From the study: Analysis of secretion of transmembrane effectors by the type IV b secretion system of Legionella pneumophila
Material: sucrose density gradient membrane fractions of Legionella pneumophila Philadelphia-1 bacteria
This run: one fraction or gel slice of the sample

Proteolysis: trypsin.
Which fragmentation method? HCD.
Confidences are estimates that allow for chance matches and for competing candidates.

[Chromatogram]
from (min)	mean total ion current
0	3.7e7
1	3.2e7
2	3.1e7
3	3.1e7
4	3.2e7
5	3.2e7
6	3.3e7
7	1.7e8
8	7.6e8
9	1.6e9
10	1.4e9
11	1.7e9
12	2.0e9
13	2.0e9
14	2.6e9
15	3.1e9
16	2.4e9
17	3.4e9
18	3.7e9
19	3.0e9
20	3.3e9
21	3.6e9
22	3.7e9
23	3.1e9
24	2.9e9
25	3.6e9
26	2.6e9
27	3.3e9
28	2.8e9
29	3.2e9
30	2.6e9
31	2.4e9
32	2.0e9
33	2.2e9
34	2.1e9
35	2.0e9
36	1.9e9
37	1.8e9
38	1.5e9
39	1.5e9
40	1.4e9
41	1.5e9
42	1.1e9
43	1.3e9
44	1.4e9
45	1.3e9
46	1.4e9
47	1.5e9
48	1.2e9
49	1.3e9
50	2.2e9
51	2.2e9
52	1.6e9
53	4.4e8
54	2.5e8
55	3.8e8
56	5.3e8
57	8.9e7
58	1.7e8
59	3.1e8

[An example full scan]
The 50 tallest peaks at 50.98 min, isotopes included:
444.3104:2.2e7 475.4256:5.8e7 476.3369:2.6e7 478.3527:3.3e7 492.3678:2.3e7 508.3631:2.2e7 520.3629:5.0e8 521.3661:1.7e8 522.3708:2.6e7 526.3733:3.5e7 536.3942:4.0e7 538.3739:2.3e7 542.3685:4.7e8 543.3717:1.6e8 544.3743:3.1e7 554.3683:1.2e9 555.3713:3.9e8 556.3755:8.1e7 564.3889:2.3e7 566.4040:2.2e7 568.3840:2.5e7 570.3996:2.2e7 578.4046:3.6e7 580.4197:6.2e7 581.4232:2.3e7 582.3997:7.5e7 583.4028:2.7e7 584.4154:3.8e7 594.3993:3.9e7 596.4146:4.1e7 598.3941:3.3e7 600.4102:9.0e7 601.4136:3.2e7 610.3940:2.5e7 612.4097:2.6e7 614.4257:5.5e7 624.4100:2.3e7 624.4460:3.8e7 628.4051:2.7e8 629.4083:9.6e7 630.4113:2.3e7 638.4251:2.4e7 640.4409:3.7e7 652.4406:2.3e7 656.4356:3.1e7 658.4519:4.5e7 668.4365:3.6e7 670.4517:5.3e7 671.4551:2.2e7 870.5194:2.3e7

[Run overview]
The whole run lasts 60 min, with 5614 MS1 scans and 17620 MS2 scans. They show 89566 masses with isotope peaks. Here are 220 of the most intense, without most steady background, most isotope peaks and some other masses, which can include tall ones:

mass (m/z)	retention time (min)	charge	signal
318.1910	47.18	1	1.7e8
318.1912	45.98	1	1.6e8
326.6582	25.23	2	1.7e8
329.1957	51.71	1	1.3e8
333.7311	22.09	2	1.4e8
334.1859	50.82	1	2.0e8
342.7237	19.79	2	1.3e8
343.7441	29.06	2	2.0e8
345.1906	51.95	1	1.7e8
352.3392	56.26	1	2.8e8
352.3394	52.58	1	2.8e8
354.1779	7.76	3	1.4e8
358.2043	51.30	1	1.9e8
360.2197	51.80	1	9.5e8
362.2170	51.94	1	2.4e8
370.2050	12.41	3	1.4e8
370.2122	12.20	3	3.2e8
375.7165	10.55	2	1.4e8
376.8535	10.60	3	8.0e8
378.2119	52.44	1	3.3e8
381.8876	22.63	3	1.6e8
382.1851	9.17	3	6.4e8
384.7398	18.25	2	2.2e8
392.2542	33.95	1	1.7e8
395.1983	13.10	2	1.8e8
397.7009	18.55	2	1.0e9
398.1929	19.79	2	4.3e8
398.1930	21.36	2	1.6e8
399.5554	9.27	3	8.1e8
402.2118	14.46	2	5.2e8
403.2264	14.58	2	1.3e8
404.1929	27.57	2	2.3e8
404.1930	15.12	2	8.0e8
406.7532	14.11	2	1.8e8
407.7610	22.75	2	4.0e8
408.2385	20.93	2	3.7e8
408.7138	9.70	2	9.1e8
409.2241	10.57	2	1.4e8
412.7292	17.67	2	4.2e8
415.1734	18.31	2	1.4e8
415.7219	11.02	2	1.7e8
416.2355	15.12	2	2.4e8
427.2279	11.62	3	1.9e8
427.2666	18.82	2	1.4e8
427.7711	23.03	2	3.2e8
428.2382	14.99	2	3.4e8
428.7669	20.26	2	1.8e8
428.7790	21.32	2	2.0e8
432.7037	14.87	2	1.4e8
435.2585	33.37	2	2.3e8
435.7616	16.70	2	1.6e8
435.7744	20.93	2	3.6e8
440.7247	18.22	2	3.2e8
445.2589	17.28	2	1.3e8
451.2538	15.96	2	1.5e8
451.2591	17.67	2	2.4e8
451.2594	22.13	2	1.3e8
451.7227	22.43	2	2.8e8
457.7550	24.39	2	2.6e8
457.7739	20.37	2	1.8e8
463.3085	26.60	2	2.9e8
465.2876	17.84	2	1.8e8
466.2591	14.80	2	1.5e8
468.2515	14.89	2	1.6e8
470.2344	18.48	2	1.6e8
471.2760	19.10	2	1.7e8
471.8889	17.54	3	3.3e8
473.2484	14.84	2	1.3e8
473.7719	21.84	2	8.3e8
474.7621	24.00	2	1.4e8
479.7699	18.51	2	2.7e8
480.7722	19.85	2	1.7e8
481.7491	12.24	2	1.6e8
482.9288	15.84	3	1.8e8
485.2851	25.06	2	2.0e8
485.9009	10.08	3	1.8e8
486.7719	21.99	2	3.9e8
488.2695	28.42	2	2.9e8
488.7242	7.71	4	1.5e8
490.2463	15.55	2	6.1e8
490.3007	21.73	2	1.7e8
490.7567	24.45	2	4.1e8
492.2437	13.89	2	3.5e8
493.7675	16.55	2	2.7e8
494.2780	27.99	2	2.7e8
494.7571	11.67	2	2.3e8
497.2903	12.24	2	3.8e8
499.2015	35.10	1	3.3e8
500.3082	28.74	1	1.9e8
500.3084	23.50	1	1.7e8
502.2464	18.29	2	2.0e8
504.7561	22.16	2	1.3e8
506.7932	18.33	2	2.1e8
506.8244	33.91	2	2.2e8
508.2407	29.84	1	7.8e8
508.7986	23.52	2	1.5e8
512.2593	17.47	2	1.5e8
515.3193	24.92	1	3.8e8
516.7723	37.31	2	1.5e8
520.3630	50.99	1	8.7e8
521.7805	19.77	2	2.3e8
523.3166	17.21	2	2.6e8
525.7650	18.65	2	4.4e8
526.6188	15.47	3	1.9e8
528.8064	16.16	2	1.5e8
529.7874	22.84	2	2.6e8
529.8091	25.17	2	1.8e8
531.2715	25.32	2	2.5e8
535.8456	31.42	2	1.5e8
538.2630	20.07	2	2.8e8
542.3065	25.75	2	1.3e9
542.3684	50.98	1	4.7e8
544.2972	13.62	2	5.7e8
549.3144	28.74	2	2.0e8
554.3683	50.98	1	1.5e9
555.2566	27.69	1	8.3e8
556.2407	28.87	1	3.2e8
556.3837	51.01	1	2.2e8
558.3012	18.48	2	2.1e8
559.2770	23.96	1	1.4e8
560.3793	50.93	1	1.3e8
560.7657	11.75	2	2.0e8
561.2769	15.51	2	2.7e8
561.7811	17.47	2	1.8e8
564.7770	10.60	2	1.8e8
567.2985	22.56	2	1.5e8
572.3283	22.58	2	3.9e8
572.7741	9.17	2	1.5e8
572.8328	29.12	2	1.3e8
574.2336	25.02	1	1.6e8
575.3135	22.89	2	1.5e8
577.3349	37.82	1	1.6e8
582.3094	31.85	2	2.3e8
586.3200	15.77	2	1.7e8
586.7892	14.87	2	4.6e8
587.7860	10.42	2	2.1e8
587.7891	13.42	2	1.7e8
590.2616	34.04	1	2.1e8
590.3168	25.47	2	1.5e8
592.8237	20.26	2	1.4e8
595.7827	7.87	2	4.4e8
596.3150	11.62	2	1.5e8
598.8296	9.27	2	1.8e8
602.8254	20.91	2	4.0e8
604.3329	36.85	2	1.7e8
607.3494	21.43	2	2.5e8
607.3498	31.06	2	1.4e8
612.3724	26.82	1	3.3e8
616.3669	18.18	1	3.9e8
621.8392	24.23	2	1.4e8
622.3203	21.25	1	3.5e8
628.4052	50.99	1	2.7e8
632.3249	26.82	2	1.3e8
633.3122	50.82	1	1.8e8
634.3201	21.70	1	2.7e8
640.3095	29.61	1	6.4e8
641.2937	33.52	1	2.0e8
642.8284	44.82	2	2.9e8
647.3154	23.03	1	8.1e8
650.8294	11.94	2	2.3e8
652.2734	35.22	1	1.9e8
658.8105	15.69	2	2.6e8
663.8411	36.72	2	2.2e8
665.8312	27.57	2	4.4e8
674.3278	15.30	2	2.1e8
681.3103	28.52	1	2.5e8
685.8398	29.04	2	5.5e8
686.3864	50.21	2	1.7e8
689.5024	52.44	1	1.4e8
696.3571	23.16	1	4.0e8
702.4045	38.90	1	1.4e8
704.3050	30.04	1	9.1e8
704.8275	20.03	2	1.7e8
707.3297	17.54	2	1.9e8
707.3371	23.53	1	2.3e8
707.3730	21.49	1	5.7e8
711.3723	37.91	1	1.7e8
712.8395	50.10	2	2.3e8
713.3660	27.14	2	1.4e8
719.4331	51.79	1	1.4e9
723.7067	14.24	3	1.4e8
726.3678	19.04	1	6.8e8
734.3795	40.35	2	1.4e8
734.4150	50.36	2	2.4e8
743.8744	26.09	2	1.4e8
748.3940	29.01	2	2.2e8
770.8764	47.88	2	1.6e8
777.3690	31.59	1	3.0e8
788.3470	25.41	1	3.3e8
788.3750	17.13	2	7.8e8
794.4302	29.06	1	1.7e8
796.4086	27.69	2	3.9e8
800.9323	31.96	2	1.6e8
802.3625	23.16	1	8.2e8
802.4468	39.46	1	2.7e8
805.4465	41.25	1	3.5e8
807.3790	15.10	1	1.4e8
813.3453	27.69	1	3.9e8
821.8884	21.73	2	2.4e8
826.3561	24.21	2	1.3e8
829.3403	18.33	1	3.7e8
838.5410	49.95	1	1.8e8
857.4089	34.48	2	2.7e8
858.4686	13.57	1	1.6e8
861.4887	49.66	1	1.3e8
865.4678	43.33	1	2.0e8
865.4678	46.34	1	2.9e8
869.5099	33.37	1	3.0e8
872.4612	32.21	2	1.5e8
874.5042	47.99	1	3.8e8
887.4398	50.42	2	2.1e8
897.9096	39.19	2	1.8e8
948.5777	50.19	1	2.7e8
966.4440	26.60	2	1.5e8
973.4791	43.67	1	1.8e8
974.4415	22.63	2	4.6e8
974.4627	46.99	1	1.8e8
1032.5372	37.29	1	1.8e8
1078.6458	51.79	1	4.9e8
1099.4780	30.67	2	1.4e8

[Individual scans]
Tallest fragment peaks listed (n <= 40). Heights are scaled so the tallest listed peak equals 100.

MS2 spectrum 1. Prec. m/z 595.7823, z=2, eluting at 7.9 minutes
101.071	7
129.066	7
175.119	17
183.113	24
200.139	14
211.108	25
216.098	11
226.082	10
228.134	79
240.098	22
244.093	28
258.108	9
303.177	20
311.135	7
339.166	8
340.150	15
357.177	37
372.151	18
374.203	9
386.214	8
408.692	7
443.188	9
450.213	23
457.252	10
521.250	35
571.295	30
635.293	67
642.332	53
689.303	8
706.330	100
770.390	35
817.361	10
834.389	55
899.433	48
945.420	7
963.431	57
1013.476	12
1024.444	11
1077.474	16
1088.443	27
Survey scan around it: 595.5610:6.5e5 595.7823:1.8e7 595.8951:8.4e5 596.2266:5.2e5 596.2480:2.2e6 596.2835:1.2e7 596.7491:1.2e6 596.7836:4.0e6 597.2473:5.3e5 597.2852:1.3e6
Peaks accounted for: 175.119 (y1) | 303.177 (y2) | 450.213 (y3) | 521.250 (y4) | 635.293 (y5) | 706.330 (y6) | 834.389 (y7) | 963.431 (y8) | 1077.474 (y9) | 228.134 (b2) | 357.177 (b3) | 386.214 (y3-CH4SO) | 457.252 (y4-CH4SO) | 571.295 (y5-CH4SO) | 642.332 (y6-CH4SO) | 689.303 (y6-NH3) | 770.390 (y7-CH4SO) | 817.361 (y7-NH3) | 899.433 (y8-CH4SO) | 945.420 (y8-H2O) | 1013.476 (y9-CH4SO) | 211.108 (b2-NH3) | 339.166 (b3-H2O) | 340.150 (b3-NH3) | 200.139 (a2) | 216.098 (NE-CO internal) | 226.082 (NE-H2O internal) | 240.098 (EQ-H2O internal) | 244.093 (NE internal) | 258.108 (EQ internal) | 372.151 (NEQ internal) | 443.188 (NEQA internal) | 101.071 (imm Q)
Rank 1: INEQANAM[Oxidation]QR
Posterior probability: 0.99
Runners-up: -

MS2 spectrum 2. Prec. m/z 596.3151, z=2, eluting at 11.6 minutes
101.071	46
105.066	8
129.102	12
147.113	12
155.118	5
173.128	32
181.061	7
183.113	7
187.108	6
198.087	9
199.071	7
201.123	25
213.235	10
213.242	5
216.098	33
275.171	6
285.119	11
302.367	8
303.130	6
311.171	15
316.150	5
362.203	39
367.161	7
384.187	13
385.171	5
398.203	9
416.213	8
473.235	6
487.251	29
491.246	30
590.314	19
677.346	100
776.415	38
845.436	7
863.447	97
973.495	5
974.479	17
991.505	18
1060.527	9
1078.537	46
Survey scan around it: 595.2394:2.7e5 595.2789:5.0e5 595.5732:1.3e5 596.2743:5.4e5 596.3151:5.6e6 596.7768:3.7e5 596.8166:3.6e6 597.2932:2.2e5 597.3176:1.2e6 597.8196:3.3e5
Peaks accounted for: 147.113 (y1) | 275.171 (y2) | 362.203 (y3) | 491.246 (y4) | 590.314 (y5) | 677.346 (y6) | 776.415 (y7) | 863.447 (y8) | 991.505 (y9) | 1078.537 (y10) | 201.123 (b2) | 416.213 (b4) | 129.102 (y1-H2O) | 473.235 (y4-H2O) | 845.436 (y8-H2O) | 973.495 (y9-H2O) | 974.479 (y9-NH3) | 487.251 (y9-H2O^2+) | 1060.527 (y10-H2O) | 183.113 (b2-H2O) | 311.171 (b3-H2O) | 398.203 (b4-H2O) | 173.128 (a2) | 187.108 (SV internal) | 198.087 (SQ-H2O internal) | 216.098 (SQ internal) | 285.119 (SQS-H2O internal) | 303.130 (SQS internal) | 316.150 (SVE internal) | 101.071 (imm Q)
Rank 1: ISQSVSVESQK
Posterior probability: 0.99
Runners-up: -

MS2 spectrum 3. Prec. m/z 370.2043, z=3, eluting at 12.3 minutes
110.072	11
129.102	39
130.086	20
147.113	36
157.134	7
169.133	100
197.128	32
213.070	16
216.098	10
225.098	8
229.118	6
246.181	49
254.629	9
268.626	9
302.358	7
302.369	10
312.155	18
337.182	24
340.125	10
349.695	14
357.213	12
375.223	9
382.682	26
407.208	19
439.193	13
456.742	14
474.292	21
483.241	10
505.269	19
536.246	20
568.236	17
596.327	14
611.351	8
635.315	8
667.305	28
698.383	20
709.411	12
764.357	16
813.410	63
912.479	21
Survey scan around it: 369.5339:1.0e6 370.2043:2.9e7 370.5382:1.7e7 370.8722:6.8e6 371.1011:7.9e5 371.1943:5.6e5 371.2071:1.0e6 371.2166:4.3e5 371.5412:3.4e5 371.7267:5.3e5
Peaks accounted for: 147.113 (y1) | 246.181 (y2) | 375.223 (y3) | 474.292 (y4) | 611.351 (y5) | 698.383 (y6) | 349.695 (y6^2+) | 813.410 (y7) | 407.208 (y7^2+) | 912.479 (y8) | 456.742 (y8^2+) | 505.269 (y9^2+) | 337.182 (y9^3+) | 197.128 (b2) | 635.315 (b6) | 129.102 (y1-H2O) | 130.086 (y1-NH3) | 357.213 (y3-H2O) | 169.133 (a2) | 225.098 (SH internal) | 229.118 (VE internal) | 312.155 (PVD internal) | 340.125 (DSH internal) | 439.193 (VDSH internal) | 536.246 (PVDSH internal) | 110.072 (imm H)
Rank 1: VPVDSHVEVK
Posterior probability: 0.99
Runners-up: -

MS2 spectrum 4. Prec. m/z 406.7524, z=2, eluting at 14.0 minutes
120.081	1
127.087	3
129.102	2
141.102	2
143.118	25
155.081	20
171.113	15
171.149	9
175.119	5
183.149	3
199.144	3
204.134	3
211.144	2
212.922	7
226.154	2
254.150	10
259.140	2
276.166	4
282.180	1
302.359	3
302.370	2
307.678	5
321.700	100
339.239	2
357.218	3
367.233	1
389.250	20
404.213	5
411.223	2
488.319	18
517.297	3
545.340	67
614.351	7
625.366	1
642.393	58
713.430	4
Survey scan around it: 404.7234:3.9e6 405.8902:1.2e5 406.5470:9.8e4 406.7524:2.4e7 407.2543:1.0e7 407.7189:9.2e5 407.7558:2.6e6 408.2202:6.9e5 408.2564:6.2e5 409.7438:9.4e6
Peaks accounted for: 175.119 (y1) | 276.166 (y2) | 389.250 (y3) | 488.319 (y4) | 545.340 (y5) | 642.393 (y6) | 321.700 (y6^2+) | 713.430 (y7) | 357.218 (y7^2+) | 171.113 (b2) | 259.140 (y2-NH3) | 625.366 (y6-NH3) | 143.118 (a2) | 127.087 (PG-CO internal) | 155.081 (PG internal) | 254.150 (PGV internal) | 367.233 (PGVI internal)
Rank 1: VAPGVITR
Posterior probability: 0.99
Runners-up: -

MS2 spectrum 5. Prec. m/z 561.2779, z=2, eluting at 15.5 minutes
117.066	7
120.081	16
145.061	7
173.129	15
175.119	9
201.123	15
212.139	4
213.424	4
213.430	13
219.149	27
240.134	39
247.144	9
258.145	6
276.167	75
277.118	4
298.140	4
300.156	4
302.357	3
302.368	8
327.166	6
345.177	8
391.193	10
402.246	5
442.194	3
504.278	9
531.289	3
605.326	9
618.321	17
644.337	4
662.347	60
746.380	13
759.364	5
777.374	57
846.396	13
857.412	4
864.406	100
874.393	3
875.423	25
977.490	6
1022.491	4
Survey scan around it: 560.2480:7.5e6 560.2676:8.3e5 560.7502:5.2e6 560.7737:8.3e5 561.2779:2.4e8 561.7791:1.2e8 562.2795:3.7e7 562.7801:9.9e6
Peaks accounted for: 175.119 (y1) | 276.167 (y2) | 391.193 (y3) | 504.278 (y4) | 605.326 (y5) | 662.347 (y6) | 777.374 (y7) | 864.406 (y8) | 977.490 (y9) | 145.061 (b2) | 258.145 (b3) | 345.177 (b4) | 644.337 (y6-H2O) | 759.364 (y7-H2O) | 240.134 (b3-H2O) | 327.166 (b4-H2O) | 442.194 (b5-H2O) | 117.066 (a2) | 173.129 (SL-CO internal) | 201.123 (SL internal)
Rank 1: GSLSDGTLDTR
Posterior probability: 0.99
Runners-up: -

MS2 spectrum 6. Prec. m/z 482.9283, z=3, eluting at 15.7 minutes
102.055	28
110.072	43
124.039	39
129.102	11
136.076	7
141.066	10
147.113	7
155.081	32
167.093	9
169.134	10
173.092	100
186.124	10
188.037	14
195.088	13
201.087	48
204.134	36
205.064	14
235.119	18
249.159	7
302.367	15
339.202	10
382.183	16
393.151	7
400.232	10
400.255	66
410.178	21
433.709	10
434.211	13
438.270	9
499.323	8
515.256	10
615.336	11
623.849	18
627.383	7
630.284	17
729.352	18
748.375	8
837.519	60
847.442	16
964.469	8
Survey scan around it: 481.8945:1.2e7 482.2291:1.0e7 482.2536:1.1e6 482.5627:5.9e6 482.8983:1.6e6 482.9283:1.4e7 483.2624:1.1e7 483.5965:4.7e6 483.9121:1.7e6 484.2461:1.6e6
Peaks accounted for: 147.113 (y1) | 204.134 (y2) | 400.255 (y4) | 499.323 (y5) | 627.383 (y6) | 837.519 (y8) | 623.849 (y12^2+) | 201.087 (b2) | 129.102 (y1-H2O) | 186.124 (y2-H2O) | 615.336 (y12-NH3^2+) | 515.256 (b10-H2O^2+) | 173.092 (a2) | 167.093 (GH-CO internal) | 195.088 (GH internal) | 235.119 (HP internal) | 339.202 (PIQ internal) | 410.178 (NTGH internal) | 438.270 (PIQV internal) | 102.055 (imm E) | 110.072 (imm H)
Rank 1: AENTGHPIQVPVGK
Posterior probability: 0.99
Runners-up: -

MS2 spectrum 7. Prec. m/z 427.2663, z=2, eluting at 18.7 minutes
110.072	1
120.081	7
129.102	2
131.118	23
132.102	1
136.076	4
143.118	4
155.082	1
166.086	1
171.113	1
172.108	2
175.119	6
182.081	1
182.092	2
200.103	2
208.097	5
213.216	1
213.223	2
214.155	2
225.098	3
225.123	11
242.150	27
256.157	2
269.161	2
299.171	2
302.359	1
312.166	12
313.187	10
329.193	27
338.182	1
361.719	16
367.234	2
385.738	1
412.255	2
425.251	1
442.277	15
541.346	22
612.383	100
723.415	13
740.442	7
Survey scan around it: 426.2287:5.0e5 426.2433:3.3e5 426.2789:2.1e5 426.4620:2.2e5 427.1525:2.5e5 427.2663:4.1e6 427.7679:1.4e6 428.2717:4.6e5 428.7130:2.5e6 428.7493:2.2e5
Peaks accounted for: 175.119 (y1) | 329.193 (y3) | 442.277 (y4) | 541.346 (y5) | 612.383 (y6) | 740.442 (y7) | 242.150 (b2) | 313.187 (b3) | 412.255 (b4) | 312.166 (y3-NH3) | 425.251 (y4-NH3) | 723.415 (y7-NH3) | 225.123 (b2-NH3) | 214.155 (a2) | 143.118 (AV-CO internal) | 155.082 (PG internal) | 171.113 (AV internal) | 172.108 (QA-CO internal) | 200.103 (QA internal) | 299.171 (QAV internal) | 367.234 (VIPG internal)
Rank 1: IQAVIPGR
Posterior probability: 0.99
Runners-up: -

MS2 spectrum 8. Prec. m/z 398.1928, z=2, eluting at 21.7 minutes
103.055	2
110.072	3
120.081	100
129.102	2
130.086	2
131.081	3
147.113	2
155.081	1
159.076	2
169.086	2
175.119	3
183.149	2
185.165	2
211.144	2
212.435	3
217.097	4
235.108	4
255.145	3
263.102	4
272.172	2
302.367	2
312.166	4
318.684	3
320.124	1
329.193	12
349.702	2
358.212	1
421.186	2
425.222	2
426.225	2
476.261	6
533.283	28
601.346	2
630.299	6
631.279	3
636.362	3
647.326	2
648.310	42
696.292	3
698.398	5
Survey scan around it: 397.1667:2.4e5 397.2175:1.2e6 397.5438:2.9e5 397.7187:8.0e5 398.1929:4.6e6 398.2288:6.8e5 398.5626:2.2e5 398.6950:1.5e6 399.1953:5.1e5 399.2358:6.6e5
Peaks accounted for: 175.119 (y1) | 272.172 (y2) | 329.193 (y3) | 476.261 (y4) | 533.283 (y5) | 648.310 (y6) | 263.102 (b2) | 320.124 (b3) | 255.145 (y2-NH3) | 312.166 (y3-NH3) | 631.279 (y6-NH3) | 235.108 (a2) | 155.081 (GP internal) | 120.081 (imm F)
Rank 1: FN[Deamidated]GFGPR
Posterior probability: 0.99
Runners-up: -

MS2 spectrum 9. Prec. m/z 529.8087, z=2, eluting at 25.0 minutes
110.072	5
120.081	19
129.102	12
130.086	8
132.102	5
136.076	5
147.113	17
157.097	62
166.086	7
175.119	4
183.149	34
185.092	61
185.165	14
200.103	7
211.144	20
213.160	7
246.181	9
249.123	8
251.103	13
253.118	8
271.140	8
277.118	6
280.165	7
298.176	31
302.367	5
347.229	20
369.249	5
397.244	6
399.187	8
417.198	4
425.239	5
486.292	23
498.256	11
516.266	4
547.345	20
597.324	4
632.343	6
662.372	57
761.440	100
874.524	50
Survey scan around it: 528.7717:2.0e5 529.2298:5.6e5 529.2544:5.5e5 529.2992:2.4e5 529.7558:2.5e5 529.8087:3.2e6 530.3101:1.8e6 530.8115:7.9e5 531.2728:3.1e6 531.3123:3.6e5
Peaks accounted for: 147.113 (y1) | 246.181 (y2) | 347.229 (y3) | 547.345 (y5) | 662.372 (y6) | 761.440 (y7) | 874.524 (y8) | 486.292 (y9^2+) | 185.092 (b2) | 298.176 (b3) | 397.244 (b4) | 129.102 (y1-H2O) | 130.086 (y1-NH3) | 280.165 (b3-H2O) | 157.097 (a2) | 369.249 (a4) | 183.149 (PI-CO internal) | 185.165 (IV-CO internal) | 211.144 (PI internal) | 213.160 (IV internal) | 417.198 (DSIT internal) | 425.239 (PIVD internal)
Rank 1: SPIVDSITVK
Posterior probability: 0.99
Runners-up: -

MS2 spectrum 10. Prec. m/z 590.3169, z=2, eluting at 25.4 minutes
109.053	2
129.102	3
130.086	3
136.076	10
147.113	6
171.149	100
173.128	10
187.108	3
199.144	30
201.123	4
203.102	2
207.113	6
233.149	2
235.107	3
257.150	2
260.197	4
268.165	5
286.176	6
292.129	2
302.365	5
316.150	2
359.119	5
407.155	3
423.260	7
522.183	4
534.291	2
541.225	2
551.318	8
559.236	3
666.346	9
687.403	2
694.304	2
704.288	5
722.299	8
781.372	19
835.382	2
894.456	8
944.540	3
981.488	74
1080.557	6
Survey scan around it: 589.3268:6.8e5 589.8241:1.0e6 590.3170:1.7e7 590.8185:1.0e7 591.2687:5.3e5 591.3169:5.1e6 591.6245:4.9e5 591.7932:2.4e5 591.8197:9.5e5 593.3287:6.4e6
Peaks accounted for: 147.113 (y1) | 260.197 (y2) | 423.260 (y3) | 551.318 (y4) | 666.346 (y5) | 781.372 (y6) | 894.456 (y7) | 981.488 (y8) | 1080.557 (y9) | 199.144 (b2) | 286.176 (b3) | 129.102 (y1-H2O) | 130.086 (y1-NH3) | 534.291 (y4-NH3) | 268.165 (b3-H2O) | 171.149 (a2) | 173.128 (SL-CO internal) | 187.108 (VS internal) | 201.123 (SL internal) | 292.129 (QY internal) | 316.150 (SLD internal) | 359.119 (DDQ internal) | 407.155 (DQY internal) | 522.183 (DDQY internal) | 136.076 (imm Y)
Rank 1: VVSLDDQYIK
Posterior probability: 0.99
Runners-up: -

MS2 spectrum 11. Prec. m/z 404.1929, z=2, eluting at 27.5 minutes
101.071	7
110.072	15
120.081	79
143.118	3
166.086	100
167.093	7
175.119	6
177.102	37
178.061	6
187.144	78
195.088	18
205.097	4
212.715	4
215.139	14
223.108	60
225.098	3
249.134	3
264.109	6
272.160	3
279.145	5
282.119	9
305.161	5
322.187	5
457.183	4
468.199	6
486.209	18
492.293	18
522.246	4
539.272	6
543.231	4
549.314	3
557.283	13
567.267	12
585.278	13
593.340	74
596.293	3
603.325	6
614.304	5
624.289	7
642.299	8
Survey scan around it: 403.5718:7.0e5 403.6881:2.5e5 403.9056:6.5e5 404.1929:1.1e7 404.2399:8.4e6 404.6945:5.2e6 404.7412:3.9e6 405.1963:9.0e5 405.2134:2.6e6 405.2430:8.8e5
Peaks accounted for: 166.086 (y1) | 223.108 (y2) | 195.088 (b2) | 282.119 (b3) | 486.209 (b5) | 585.278 (b6) | 642.299 (b7) | 205.097 (y2-H2O) | 264.109 (b3-H2O) | 468.199 (b5-H2O) | 567.267 (b6-H2O) | 624.289 (b7-H2O) | 167.093 (a2) | 557.283 (a6) | 614.304 (a7) | 225.098 (HS internal) | 110.072 (imm H) | 120.081 (imm F)
Rank 1: GHSFGVGF
Posterior probability: 0.99
Runners-up: -

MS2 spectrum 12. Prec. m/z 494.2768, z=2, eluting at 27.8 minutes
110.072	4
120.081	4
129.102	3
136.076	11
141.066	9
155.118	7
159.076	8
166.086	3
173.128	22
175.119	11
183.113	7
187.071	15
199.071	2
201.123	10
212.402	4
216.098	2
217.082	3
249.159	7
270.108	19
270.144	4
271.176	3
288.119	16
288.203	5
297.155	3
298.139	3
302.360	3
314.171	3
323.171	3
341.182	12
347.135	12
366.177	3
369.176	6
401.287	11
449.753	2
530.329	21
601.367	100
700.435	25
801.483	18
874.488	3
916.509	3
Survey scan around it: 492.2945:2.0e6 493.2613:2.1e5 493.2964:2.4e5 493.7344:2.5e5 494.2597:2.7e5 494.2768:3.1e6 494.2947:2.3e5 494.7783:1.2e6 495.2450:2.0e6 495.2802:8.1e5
Peaks accounted for: 175.119 (y1) | 288.203 (y2) | 401.287 (y3) | 530.329 (y4) | 601.367 (y5) | 700.435 (y6) | 801.483 (y7) | 916.509 (y8) | 187.071 (b2) | 288.119 (b3) | 271.176 (y2-NH3) | 449.753 (y8-H2O^2+) | 270.108 (b3-H2O) | 369.176 (b4-H2O) | 159.076 (a2) | 173.128 (TV-CO internal) | 183.113 (TV-H2O internal) | 199.071 (DT-H2O internal) | 201.123 (TV internal) | 217.082 (DT internal) | 314.171 (AEI internal)
Rank 1: ADTVAEILR
Posterior probability: 0.99
Runners-up: -

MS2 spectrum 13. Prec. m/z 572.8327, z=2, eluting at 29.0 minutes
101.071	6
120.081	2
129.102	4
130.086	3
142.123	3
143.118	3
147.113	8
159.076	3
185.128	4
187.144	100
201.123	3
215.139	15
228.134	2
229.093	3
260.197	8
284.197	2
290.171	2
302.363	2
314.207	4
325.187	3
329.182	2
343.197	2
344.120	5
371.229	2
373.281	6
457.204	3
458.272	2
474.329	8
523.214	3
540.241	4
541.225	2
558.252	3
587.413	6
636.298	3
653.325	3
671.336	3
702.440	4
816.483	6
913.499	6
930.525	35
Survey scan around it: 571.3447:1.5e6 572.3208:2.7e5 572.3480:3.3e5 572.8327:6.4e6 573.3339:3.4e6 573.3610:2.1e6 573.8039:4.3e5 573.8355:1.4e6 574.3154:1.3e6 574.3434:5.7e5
Peaks accounted for: 147.113 (y1) | 260.197 (y2) | 373.281 (y3) | 474.329 (y4) | 587.413 (y5) | 702.440 (y6) | 816.483 (y7) | 930.525 (y8) | 215.139 (b2) | 329.182 (b3) | 558.252 (b5) | 671.336 (b6) | 129.102 (y1-H2O) | 130.086 (y1-NH3) | 913.499 (y8-NH3) | 540.241 (b5-H2O) | 541.225 (b5-NH3) | 653.325 (b6-H2O) | 187.144 (a2) | 228.134 (IN internal) | 229.093 (NN internal) | 344.120 (NND internal) | 457.204 (INND internal)
Rank 1: TINNDITLLK
Posterior probability: 0.99
Runners-up: -

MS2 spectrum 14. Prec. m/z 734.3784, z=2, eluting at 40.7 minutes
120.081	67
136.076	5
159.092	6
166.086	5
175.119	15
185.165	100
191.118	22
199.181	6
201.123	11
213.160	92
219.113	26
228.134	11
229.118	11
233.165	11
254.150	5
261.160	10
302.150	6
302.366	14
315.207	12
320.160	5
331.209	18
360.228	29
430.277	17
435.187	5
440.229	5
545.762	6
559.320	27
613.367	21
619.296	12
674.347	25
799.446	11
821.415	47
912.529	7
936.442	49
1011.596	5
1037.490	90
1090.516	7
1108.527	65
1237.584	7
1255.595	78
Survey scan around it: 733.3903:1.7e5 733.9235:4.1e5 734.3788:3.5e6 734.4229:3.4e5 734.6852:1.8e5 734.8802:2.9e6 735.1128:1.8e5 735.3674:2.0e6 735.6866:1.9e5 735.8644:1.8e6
Peaks accounted for: 175.119 (y1) | 331.209 (y3) | 430.277 (y4) | 559.320 (y5) | 674.347 (y6) | 821.415 (y7) | 936.442 (y8) | 1037.490 (y9) | 1108.527 (y10) | 1255.595 (y11) | 213.160 (b2) | 360.228 (b3) | 1090.516 (y10-H2O) | 545.762 (y10-H2O^2+) | 1237.584 (y11-H2O) | 619.296 (y11-H2O^2+) | 185.165 (a2) | 191.118 (FA-CO internal) | 201.123 (EV-CO internal) | 219.113 (FA internal) | 229.118 (EV internal) | 233.165 (LF-CO internal) | 261.160 (LF internal) | 302.150 (FAT-H2O internal) | 320.160 (FAT internal) | 435.187 (FATD internal) | 120.081 (imm F)
Rank 1: VLFATDFDEVGVR
Posterior probability: 0.99
Runners-up: -

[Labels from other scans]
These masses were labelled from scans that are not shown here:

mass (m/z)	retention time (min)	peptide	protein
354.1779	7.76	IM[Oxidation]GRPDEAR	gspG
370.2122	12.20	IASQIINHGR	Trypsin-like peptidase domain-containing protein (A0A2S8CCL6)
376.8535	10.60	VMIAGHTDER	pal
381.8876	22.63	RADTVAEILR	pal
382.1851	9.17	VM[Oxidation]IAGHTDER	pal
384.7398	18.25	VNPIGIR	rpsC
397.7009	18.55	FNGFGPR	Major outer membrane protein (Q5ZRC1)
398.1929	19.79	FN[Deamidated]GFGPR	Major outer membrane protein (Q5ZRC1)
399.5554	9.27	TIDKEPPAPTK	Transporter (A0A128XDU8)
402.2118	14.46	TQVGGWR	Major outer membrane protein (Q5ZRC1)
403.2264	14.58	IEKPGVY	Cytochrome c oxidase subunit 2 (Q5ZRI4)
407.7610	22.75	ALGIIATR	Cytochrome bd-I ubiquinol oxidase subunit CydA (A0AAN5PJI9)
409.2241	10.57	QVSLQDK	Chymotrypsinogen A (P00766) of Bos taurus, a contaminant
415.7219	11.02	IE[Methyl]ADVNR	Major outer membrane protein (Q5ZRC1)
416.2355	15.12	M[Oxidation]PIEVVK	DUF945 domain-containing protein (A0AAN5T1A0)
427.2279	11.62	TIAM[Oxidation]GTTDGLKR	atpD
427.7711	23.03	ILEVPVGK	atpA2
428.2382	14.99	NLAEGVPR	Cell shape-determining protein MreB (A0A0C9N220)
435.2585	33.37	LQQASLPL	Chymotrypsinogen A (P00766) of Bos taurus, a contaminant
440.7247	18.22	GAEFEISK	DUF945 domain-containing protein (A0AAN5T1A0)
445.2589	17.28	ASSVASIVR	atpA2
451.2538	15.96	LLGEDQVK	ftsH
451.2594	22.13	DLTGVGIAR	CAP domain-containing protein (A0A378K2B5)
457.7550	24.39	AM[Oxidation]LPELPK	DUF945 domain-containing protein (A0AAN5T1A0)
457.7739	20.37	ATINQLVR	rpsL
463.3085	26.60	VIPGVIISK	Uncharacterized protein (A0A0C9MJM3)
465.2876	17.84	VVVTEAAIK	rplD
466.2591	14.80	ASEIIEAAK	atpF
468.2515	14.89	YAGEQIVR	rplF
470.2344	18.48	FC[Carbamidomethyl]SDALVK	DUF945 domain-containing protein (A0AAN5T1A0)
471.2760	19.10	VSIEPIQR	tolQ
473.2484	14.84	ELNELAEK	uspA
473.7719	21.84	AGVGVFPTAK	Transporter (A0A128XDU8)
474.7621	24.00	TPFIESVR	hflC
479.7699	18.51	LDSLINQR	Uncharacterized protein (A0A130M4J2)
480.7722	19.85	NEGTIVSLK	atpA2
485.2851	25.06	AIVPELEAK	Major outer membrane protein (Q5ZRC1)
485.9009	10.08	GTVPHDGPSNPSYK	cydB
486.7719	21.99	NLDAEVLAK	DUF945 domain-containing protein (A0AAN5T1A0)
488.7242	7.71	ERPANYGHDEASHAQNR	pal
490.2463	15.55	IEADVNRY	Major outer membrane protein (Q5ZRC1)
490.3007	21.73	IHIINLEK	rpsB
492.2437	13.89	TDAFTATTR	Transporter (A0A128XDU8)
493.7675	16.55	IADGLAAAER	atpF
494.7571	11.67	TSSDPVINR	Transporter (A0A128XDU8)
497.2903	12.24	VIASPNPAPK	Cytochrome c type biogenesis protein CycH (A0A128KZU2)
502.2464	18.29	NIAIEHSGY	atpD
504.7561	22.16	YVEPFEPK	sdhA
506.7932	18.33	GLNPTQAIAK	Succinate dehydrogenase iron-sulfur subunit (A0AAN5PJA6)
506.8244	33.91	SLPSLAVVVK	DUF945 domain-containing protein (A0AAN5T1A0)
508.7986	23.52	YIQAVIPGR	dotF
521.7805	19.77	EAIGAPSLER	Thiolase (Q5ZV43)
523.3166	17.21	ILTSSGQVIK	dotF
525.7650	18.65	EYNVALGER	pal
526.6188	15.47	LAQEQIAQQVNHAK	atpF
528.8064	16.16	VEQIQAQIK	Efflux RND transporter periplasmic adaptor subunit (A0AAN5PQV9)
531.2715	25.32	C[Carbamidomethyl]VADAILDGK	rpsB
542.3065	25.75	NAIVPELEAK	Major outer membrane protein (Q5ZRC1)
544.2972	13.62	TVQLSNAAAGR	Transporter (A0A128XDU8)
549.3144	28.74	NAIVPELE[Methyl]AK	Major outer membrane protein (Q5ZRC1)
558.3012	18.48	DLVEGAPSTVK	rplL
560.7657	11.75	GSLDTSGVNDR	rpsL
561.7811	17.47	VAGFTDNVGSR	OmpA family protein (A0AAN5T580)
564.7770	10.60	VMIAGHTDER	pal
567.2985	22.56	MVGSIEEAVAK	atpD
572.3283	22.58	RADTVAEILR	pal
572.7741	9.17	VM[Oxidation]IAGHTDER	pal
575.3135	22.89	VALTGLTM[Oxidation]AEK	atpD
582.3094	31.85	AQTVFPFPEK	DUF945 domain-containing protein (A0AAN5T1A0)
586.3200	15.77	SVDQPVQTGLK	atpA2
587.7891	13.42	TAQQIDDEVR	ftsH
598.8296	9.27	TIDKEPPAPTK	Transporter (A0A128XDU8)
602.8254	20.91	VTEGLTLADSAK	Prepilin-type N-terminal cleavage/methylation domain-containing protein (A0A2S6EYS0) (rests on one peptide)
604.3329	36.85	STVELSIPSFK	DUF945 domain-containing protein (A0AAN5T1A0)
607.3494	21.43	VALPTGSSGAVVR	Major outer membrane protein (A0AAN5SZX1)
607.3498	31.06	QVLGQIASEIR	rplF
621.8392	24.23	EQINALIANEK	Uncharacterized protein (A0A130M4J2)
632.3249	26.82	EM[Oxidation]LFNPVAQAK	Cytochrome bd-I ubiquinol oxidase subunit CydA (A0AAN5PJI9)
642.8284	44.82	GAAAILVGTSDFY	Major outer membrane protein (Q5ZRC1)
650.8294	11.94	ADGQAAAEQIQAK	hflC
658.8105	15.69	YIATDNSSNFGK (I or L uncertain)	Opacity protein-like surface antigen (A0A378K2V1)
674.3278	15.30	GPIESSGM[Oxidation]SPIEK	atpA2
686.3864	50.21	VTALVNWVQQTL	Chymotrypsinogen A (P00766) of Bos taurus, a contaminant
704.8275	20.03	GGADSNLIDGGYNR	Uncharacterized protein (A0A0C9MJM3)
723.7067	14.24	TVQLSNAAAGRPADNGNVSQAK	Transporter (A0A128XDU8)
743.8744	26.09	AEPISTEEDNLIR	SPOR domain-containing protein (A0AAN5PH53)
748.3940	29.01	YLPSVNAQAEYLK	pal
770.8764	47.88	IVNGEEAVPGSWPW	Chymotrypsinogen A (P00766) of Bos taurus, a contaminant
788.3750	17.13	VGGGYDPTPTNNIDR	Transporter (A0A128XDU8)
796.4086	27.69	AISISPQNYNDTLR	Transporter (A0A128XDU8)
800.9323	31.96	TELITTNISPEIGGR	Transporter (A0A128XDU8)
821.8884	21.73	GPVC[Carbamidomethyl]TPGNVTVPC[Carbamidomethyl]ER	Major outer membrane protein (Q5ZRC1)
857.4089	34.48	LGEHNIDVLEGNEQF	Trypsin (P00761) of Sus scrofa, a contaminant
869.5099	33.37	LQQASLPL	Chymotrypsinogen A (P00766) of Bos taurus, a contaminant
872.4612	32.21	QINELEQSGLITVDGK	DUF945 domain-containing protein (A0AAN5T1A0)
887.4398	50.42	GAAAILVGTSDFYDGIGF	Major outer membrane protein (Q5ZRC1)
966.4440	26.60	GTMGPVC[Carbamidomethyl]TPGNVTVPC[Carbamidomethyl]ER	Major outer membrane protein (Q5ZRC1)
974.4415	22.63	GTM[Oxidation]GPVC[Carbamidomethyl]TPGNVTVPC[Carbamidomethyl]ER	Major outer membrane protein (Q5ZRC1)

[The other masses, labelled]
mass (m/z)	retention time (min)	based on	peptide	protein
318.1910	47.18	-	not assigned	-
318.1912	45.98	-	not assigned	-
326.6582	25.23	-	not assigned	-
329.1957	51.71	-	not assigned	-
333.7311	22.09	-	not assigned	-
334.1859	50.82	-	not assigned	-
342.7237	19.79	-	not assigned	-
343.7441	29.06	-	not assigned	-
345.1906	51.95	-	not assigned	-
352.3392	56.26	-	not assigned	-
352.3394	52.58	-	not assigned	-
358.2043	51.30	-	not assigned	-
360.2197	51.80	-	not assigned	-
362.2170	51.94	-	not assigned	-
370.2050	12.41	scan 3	VPVDSHVEVK	ftsH
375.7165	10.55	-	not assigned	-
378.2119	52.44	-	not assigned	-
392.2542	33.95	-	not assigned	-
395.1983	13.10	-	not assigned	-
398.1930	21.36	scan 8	FN[Deamidated]GFGPR	Major outer membrane protein (Q5ZRC1)
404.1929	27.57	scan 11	GHSFGVGF	Transporter (A0A128XDU8)
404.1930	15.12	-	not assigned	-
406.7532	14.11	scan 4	VAPGVITR	atpA2
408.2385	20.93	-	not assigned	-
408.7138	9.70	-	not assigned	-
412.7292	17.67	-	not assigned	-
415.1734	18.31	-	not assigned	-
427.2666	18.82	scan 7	IQAVIPGR	dotF
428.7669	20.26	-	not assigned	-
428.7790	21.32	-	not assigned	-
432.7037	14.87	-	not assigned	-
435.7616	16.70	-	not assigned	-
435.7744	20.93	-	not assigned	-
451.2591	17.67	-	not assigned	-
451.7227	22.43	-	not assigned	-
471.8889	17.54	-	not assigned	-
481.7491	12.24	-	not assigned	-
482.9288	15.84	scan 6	AENTGHPIQVPVGK	atpD
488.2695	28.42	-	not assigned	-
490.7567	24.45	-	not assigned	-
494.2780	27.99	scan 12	ADTVAEILR	pal
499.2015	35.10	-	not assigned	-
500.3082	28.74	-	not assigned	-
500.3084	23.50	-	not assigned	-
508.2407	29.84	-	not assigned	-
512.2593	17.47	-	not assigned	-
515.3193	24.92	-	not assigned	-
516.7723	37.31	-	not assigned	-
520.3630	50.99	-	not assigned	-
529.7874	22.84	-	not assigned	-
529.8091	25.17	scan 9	SPIVDSITVK	rplS
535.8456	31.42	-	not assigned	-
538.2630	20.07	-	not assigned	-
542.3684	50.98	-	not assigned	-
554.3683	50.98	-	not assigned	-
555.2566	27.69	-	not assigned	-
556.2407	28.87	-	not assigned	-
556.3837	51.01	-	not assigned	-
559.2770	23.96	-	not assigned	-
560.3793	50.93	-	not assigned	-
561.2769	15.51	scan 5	GSLSDGTLDTR	Lpg1974 family pore-forming outer membrane protein (A0AAP3HGA8)
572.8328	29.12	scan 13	TINNDITLLK	Chymotrypsinogen A (P00766) of Bos taurus, a contaminant
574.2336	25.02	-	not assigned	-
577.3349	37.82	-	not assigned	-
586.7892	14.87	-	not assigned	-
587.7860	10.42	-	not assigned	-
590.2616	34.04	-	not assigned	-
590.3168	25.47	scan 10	VVSLDDQYIK	yajC
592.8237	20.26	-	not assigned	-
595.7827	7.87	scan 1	INEQANAM[Oxidation]QR	DUF945 domain-containing protein (A0AAN5T1A0)
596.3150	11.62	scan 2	ISQSVSVESQK	sucB
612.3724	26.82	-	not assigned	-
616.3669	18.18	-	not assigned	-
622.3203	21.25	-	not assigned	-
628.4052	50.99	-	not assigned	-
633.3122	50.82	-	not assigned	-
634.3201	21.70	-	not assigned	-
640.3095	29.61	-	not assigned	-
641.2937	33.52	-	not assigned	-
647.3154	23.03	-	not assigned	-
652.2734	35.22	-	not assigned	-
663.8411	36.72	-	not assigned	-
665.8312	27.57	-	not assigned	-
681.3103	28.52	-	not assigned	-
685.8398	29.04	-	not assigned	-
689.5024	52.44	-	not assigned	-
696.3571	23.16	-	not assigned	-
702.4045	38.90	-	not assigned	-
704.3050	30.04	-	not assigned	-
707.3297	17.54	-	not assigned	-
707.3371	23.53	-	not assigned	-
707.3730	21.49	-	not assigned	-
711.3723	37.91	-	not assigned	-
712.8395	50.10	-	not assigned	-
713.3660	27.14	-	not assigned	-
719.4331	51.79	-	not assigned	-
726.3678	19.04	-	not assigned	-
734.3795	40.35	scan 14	VLFATDFDEVGVR	uspA
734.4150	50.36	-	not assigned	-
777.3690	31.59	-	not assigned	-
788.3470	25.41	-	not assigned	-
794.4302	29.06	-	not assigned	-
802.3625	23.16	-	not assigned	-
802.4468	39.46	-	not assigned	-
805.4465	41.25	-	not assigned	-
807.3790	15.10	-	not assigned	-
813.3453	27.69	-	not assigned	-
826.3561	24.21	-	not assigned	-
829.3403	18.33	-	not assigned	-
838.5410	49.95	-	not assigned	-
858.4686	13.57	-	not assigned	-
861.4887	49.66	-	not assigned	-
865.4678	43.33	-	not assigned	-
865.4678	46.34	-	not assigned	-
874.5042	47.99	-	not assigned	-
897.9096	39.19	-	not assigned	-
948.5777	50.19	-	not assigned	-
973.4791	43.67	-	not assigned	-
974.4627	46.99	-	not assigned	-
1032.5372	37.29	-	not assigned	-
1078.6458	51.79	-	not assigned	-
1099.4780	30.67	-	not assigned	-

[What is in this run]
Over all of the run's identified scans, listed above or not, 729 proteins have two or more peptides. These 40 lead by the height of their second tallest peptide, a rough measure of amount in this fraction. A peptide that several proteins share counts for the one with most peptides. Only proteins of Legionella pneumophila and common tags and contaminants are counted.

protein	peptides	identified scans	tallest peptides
Major outer membrane protein (lpg2961, Q5ZRC1)	57	170	1.3e9 1.0e9 6.1e8
Transporter (JBJ86_07890, A0A128XDU8)	43	128	8.3e8 8.1e8 7.8e8
Peptidoglycan-associated lipoprotein (pal, P26493)	12	35	8.0e8 4.4e8 3.9e8
DUF945 domain-containing protein (JBJ86_08235, A0AAN5T1A0)	72	239	4.4e8 3.9e8 3.2e8
ATP synthase subunit alpha 2 (atpA2, Q5ZR99)	42	90	3.6e8 3.2e8 2.1e8
Trypsin (P00761, Sus scrofa), a common contaminant	14	26	5.4e8 2.7e8 1.2e8
ATP synthase subunit beta (atpD, Q5ZRA1)	56	136	2.0e8 1.9e8 1.8e8
ATP synthase subunit b (atpF, Q5ZR97)	14	23	2.7e8 1.9e8 1.5e8
Small ribosomal subunit protein uS12 (rpsL, Q5ZYP8)	6	9	2.0e8 1.8e8 5.2e7
Chymotrypsinogen A (P00766, Bos taurus), a common contaminant	15	50	2.3e8 1.7e8 1.6e8
Small ribosomal subunit protein uS2 (rpsB, Q5ZUS8)	19	28	2.5e8 1.7e8 6.9e7
Uncharacterized protein (C3928_07205, A0A0C9MJM3)	10	21	2.9e8 1.7e8 1.1e8
ATP-dependent zinc metalloprotease FtsH (ftsH, A0AAN5T7W4)	49	83	1.7e8 1.5e8 1.4e8
DotF (dotF, O54615)	24	42	2.6e8 1.5e8 1.4e8
Protein HflC (hflC, A0A2S6FBK2)	25	41	2.3e8 1.4e8 1.2e8
Large ribosomal subunit protein uL6 (rplF, Q5ZYM8)	16	28	1.6e8 1.4e8 1.1e8
Uncharacterized protein (JBJ86_13300, A0A130M4J2)	9	15	2.7e8 1.4e8 1.0e8
Cytochrome bd-I ubiquinol oxidase subunit CydA (JBJ86_12405, A0AAN5PJI9)	25	35	4.0e8 1.3e8 1.1e8
Cytochrome c type biogenesis protein CycH (JBK99_10270, A0A128KZU2)	9	23	3.8e8 1.3e8 1.0e8
Universal stress protein (uspA, A0A130PQU0)	8	17	1.4e8 1.3e8 1.0e8
Succinate dehydrogenase iron-sulfur subunit (JBJ86_08280, A0AAN5PJA6)	28	45	2.1e8 1.2e8 1.2e8
Sec translocon accessory complex subunit YajC (yajC, A0A129BXR8)	4	10	1.5e8 1.2e8 9.1e7
Thiolase (lpg1597, Q5ZV43)	41	69	2.3e8 1.1e8 1.1e8
Cell shape-determining protein MreB (mreB_1, A0A0C9N220)	32	54	3.4e8 1.1e8 1.1e8
Lpg1974 family pore-forming outer membrane protein (O6C86_10850, A0AAP3HGA8)	17	34	2.7e8 1.1e8 8.6e7
Efflux RND transporter periplasmic adaptor subunit (JBK99_12765, A0AAN5PQV9)	24	32	1.5e8 1.1e8 9.8e7
serine-type D-Ala-D-Ala carboxypeptidase (JBK99_02155, A0A4T1ZLM0)	29	42	1.1e8 1.0e8 9.0e7
Outer membrane protein TolC (lpg0699, Q5ZXN2)	29	37	1.2e8 1.0e8 5.0e7
Protein translocase subunit SecD (secD, A0A128WSD9)	36	61	1.2e8 9.9e7 8.9e7
enoyl-CoA hydratase (JBJ86_02880, A0AAN5PHH2)	43	69	1.2e8 9.6e7 9.5e7
DUF2147 domain-containing protein (JBJ86_09420, A0A129G507)	9	12	1.1e8 9.6e7 2.7e7
Cytochrome c oxidase subunit 2 (lpg2897, Q5ZRI4)	33	42	1.3e8 9.2e7 5.7e7
MetQ/NlpA family lipoprotein (C3928_09225, A0A2S6EYH5)	21	30	1.2e8 9.1e7 8.6e7
ATP synthase subunit delta (atpH, Q5ZR98)	10	15	1.2e8 9.0e7 7.7e7
Murein L,D-transpeptidase catalytic domain family protein (C3928_08540, A0A2S6F053)	12	12	9.7e7 8.9e7 4.6e7
Protein HflK (hflK, Q5ZY88)	40	58	8.9e7 8.8e7 8.3e7
Trypsin-like peptidase domain-containing protein (JBK99_10065, A0A2S8CCL6)	27	41	3.2e8 8.8e7 8.3e7
Efflux RND transporter periplasmic adaptor subunit (lmxE, Q8RNR1)	20	28	9.5e7 8.4e7 4.6e7
Large ribosomal subunit protein uL14 (rplN, Q5ZYN3)	7	11	1.1e8 8.3e7 1.0e7
Small ribosomal subunit protein uS3 (rpsC, Q5ZYN7)	21	30	2.2e8 8.2e7 7.1e7